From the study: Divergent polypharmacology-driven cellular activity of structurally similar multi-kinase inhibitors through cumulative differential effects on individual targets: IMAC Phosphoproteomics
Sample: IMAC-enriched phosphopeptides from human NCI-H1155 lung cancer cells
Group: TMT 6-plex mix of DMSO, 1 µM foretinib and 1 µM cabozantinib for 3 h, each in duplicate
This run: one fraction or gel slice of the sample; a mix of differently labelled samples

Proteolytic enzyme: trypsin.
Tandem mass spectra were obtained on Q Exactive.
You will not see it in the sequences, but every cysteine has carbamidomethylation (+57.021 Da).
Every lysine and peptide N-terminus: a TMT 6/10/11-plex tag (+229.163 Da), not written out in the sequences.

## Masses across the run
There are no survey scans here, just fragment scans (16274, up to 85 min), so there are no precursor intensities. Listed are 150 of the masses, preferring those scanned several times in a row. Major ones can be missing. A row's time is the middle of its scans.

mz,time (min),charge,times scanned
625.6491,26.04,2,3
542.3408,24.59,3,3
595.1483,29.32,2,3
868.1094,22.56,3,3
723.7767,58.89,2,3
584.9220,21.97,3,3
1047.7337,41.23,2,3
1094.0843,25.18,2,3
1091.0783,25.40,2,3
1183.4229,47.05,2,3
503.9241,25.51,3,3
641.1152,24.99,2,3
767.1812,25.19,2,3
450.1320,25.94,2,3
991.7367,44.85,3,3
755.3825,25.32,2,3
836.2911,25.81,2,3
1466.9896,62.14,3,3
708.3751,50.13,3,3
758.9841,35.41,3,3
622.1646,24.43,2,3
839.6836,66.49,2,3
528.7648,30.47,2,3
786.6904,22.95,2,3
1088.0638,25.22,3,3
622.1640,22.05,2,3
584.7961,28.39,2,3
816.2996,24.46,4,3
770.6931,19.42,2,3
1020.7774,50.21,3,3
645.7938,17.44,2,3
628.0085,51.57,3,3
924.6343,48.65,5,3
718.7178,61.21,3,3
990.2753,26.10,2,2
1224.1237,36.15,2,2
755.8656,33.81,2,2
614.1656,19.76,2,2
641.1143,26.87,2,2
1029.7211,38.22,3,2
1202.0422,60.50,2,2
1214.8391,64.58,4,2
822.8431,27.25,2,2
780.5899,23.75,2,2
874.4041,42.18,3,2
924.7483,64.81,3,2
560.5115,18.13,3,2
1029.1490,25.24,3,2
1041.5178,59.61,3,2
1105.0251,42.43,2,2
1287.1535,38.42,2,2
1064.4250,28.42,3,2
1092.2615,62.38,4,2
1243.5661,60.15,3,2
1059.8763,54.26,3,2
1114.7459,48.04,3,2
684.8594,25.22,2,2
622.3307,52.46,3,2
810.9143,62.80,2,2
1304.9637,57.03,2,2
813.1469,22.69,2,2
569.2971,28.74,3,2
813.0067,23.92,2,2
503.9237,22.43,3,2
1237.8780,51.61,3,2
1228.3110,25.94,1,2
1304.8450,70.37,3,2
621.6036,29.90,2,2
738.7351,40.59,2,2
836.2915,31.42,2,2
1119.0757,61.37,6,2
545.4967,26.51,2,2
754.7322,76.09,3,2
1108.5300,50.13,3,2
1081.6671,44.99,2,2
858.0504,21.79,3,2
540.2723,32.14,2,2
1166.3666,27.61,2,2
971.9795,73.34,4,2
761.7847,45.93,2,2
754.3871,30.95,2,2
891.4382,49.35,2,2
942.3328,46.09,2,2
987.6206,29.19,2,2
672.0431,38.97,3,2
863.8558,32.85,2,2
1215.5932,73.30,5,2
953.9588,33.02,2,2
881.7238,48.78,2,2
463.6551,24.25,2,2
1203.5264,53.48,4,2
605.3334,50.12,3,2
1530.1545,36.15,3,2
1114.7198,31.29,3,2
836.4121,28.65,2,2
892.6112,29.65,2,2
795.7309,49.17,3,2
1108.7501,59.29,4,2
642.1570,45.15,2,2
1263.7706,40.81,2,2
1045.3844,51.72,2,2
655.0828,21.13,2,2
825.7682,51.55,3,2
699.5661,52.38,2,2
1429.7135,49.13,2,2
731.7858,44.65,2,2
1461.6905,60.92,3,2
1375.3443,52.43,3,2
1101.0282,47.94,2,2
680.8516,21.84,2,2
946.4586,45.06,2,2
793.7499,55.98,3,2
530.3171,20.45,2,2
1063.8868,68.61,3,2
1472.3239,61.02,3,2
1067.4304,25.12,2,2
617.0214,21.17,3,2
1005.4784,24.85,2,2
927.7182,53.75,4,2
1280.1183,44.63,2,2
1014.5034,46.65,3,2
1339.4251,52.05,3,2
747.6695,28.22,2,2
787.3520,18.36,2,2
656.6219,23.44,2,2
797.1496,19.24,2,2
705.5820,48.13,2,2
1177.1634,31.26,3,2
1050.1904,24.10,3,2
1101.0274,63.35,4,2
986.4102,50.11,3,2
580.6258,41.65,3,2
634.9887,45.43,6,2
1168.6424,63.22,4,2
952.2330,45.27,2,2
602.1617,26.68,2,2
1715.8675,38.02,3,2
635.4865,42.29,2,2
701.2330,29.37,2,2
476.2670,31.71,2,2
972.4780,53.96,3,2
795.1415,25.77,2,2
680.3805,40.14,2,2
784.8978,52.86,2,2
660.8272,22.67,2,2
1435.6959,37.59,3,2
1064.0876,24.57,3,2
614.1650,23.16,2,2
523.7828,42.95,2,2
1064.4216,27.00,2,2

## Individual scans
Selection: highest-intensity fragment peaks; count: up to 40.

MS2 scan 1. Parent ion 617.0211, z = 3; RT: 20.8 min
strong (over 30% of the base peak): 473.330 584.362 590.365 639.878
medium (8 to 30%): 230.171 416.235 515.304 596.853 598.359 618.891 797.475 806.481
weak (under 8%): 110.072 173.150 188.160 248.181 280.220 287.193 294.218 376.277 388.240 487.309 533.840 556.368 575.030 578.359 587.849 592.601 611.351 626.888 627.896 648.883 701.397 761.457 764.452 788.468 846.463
Fragment annotation: y1 376.28; y2 473.33; b1 287.19; b2 416.24; b3 515.30; b6^2 533.84; b7^2 598.36; y3-98 556.37; y7-98^2 618.89; b8-98^2 639.88; a2 388.24; a3 487.31; p-98^3 584.36; p-17^3 611.35; whole tag 230.17
Candidate: GEVPPKET(ph)PK
Est. probability: 0.99

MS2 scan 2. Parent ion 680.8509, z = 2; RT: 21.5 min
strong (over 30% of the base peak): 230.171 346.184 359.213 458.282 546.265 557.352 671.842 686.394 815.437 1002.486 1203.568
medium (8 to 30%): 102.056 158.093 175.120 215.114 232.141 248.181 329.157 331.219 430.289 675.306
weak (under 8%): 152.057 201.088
Fragment annotation: y1 175.12; y2 232.14; y3 346.18; y5 546.27; y6 675.31; y9 1002.49; b1 359.21; b2 458.28; b3 557.35; b4 686.39; b5 815.44; y1-17 158.09; y2-17 215.11; y3-17 329.16; a1 331.22; a2 430.29; p-18^2 671.84; int. EA 201.09; E immonium 102.06; whole tag 230.17
Candidate: EVVEEAENGR
Est. probability: 0.99

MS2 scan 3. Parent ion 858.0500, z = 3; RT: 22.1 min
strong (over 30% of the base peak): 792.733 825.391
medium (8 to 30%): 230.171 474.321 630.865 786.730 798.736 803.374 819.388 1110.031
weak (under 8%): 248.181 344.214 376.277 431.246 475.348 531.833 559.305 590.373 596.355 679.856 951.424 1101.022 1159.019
Fragment annotation: y1 376.28; y2 475.35; y3 590.37; y4^2 474.32; y5^2 531.83; y6^2 596.36; y7^2 679.86; b1 344.21; b2 431.25; b3 559.31; b5 803.37; y7-98^2 630.87; p-98^3 825.39; whole tag 230.17
Candidate: NSQEDS(ph)EDS(ph)EDKDVK
Est. probability: 0.99

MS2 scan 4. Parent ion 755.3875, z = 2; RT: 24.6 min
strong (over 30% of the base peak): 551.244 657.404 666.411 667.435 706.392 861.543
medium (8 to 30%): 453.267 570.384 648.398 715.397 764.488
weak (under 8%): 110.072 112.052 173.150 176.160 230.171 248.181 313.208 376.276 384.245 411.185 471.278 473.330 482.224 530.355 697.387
Fragment annotation: y1 376.28; y2 473.33; y3 570.38; y4 667.44; y5 764.49; y6 861.54; b1 411.19; b2 482.22; b2-98 384.25; b3-98 551.24; p-98^2 706.39; whole tag 230.17
Candidate: T(ph)AS(ph)PPPPPK
Est. probability: 0.99

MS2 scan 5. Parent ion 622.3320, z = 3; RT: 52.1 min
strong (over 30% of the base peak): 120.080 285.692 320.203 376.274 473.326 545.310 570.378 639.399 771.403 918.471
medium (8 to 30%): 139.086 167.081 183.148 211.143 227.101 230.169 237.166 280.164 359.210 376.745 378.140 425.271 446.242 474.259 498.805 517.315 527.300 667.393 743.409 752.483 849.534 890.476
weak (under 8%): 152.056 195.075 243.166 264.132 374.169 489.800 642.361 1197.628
Fragment annotation: y1 376.27; y2 473.33; y2^2 237.17; y3 570.38; y3^2 285.69; y6^2 474.26; b1 359.21; b2 446.24; b3 545.31; b4 642.36; b5 771.40; b6 918.47; y4-98 639.40; y4-98^2 320.20; y5-98 752.48; y5-98^2 376.75; y6-98 849.53; y6-98^2 425.27; y7-98^2 498.81; b3-18 527.30; b9-98 1197.63; a3 517.32; a5 743.41; a6 890.48; int. PL-28 183.15; int. PL 211.14; int. PE 227.10; int. PEF 374.17; int. PLS(ph) 378.14; F immonium 120.08; whole tag 230.17
Candidate: ESVPEFPLS(ph)PPK
Est. probability: 0.99

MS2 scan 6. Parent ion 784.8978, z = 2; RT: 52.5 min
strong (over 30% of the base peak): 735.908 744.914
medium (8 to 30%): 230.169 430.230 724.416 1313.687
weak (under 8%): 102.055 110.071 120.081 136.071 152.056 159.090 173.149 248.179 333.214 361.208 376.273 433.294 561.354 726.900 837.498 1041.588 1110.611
Fragment annotation: y1 376.27; y2 433.29; y3 561.35; y4 724.42; y5 837.50; y7 1041.59; b1 361.21; y8-98 1110.61; b2-98 430.23; a1 333.21; p-98^2 735.91; F immonium 120.08; whole tag 230.17
Candidate: MS(ph)GFIYQGK
Est. probability: 0.99

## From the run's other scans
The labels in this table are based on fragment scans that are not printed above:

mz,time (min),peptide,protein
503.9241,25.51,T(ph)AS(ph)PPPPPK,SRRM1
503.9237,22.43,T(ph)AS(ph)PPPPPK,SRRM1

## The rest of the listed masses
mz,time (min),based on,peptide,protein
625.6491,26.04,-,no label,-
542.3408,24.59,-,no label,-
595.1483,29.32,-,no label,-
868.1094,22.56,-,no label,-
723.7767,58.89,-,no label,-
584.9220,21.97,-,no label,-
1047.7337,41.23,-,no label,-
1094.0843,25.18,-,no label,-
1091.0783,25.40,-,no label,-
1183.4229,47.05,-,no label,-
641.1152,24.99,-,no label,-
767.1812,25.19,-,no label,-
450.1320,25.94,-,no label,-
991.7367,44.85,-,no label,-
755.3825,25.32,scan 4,T(ph)AS(ph)PPPPPK,SRRM1
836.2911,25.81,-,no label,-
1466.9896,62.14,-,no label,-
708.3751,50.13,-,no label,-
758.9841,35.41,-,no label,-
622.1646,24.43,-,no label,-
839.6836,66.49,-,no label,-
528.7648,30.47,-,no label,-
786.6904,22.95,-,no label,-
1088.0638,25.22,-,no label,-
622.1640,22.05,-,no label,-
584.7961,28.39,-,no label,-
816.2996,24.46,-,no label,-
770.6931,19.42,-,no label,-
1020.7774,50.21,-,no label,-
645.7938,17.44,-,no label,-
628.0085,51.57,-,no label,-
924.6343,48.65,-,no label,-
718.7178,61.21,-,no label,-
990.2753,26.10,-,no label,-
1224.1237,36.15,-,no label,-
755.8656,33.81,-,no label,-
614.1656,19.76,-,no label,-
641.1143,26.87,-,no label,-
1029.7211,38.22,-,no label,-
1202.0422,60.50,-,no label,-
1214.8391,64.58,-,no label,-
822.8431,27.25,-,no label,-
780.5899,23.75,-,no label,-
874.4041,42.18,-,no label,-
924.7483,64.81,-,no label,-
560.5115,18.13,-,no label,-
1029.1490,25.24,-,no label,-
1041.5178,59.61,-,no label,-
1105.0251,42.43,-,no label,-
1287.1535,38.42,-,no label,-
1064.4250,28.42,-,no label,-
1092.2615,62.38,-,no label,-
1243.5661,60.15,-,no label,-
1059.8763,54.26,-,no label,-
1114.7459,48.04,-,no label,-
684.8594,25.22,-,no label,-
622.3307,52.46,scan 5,ESVPEFPLS(ph)PPK,STMN1
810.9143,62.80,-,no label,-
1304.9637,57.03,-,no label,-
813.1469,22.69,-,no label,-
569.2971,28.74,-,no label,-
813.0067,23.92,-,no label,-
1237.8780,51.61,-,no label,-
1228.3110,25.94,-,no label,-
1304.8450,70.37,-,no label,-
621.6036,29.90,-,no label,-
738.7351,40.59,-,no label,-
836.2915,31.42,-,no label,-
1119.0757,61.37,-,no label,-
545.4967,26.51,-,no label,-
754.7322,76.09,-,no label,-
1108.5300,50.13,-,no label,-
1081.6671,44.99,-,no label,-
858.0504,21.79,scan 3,NSQEDS(ph)EDS(ph)EDKDVK,NUCKS1
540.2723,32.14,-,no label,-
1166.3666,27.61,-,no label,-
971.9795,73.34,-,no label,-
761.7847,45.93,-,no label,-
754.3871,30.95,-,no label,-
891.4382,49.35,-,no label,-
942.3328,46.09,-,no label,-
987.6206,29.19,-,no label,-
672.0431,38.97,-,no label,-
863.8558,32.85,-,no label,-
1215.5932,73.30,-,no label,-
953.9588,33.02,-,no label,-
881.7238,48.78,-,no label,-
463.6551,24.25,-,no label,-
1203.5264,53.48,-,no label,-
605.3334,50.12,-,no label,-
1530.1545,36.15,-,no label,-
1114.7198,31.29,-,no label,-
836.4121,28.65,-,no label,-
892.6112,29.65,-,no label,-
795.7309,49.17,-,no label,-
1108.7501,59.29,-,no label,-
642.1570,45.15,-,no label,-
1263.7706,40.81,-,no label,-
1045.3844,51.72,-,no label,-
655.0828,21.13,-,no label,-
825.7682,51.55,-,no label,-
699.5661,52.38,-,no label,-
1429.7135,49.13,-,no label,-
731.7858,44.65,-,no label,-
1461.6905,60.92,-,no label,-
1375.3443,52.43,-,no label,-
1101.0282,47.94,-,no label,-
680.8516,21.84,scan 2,EVVEEAENGR,PTMA
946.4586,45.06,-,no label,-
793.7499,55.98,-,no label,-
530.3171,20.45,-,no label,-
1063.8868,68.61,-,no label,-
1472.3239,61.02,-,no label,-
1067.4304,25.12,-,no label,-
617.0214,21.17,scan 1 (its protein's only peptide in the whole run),GEVPPKET(ph)PK,MARCKSL1 (rests on one peptide)
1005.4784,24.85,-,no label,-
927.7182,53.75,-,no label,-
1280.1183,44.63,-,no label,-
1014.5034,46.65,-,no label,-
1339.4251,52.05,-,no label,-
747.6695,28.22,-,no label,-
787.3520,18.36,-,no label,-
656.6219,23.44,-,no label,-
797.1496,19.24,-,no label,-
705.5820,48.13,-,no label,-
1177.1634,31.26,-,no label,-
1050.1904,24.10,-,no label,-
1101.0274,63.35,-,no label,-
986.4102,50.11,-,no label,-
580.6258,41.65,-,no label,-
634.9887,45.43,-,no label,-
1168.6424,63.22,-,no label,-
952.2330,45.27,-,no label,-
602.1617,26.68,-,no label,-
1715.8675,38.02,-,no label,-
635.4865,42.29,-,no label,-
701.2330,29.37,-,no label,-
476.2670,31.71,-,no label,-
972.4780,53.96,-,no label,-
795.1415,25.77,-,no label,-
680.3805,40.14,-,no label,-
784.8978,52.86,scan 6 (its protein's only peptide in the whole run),MS(ph)GFIYQGK,ARHGEF6 (or a close relative) (rests on one peptide)
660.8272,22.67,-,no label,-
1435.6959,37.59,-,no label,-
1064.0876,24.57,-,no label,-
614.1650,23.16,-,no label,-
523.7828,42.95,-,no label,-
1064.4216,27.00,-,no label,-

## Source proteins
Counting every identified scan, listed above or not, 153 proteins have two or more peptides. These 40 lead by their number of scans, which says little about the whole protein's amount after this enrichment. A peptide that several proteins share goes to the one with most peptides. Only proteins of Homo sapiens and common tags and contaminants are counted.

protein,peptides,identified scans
"Serine/arginine repetitive matrix protein 1 (SRRM1, Q8IYB3)",5,16
"Heat shock protein HSP 90-alpha (HSP90AA1, P07900)",10,11
"Alpha-enolase (ENO1, P06733)",7,7
"Serine/arginine repetitive matrix protein 2 (SRRM2, Q9UQ35)",6,7
"Annexin A6 (ANXA6, P08133)",6,7
"Eukaryotic translation initiation factor 3 subunit A (EIF3A, Q14152)",5,7
"Myosin-9 (MYH9, P35579)",6,6
"Eukaryotic translation initiation factor 4B (EIF4B, P23588)",5,6
"Heterogeneous nuclear ribonucleoprotein U (HNRNPU, Q00839)",4,6
"Heterogeneous nuclear ribonucleoprotein M (HNRNPM, P52272)",4,6
"Stress-induced-phosphoprotein 1 (STIP1, P31948)",4,6
"Ubiquitin-like modifier-activating enzyme 1 (UBA1, P22314)",3,6
"Stathmin (STMN1, P16949)",2,6
"Elongation factor 2 (EEF2, P13639)",5,5
"Isoform 2 of Tropomyosin alpha-3 chain (TPM3, P06753-2) (or a close relative)",5,5
"Fructose-bisphosphate aldolase A (ALDOA, P04075)",4,5
"Lupus La protein (SSB, P05455)",4,5
"Bcl-2-associated transcription factor 1 (BCLAF1, Q9NYF8)",4,5
"Tubulin beta-4B chain (TUBB4B, P68371) (or a close relative)",3,5
"Nucleolin (NCL, P19338)",3,5
"Nuclear ubiquitous casein and cyclin-dependent kinase substrate 1 (NUCKS1, Q9H1E3)",2,5
"Thyroid hormone receptor-associated protein 3 (THRAP3, Q9Y2W1)",4,4
"14-3-3 protein epsilon (YWHAE, P62258)",4,4
"TP53-binding protein 1 (TP53BP1, Q12888)",4,4
"Annexin A2 (ANXA2, P07355)",4,4
"Nucleophosmin (NPM1, P06748)",4,4
"60 kDa heat shock protein, mitochondrial (HSPD1, P10809)",3,4
"Core histone macro-H2A.1 (MACROH2A1, O75367)",3,4
"Microtubule-associated protein 1A (MAP1A, P78559)",3,4
"Moesin (MSN, P26038)",3,4
"Myosin-10 (MYH10, P35580)",3,4
"Prothymosin alpha (PTMA, P06454)",3,4
"Serine protease 1 (PRSS1, P00760, Bos taurus), a common contaminant",3,4
"DNA replication licensing factor MCM2 (MCM2, P49736)",2,4
"Cytoplasmic dynein 1 heavy chain 1 (DYNC1H1, Q14204)",2,4
"Actin-related protein 3 (ACTR3, P61158)",2,4
"Eukaryotic translation initiation factor 2 subunit 2 (EIF2S2, P20042)",2,4
"Serine/arginine-rich splicing factor 9 (SRSF9, Q13242)",2,4
"Small ribosomal subunit protein uS13 (RPS18, P62269)",3,3
"Protein disulfide-isomerase (P4HB, P07237)",3,3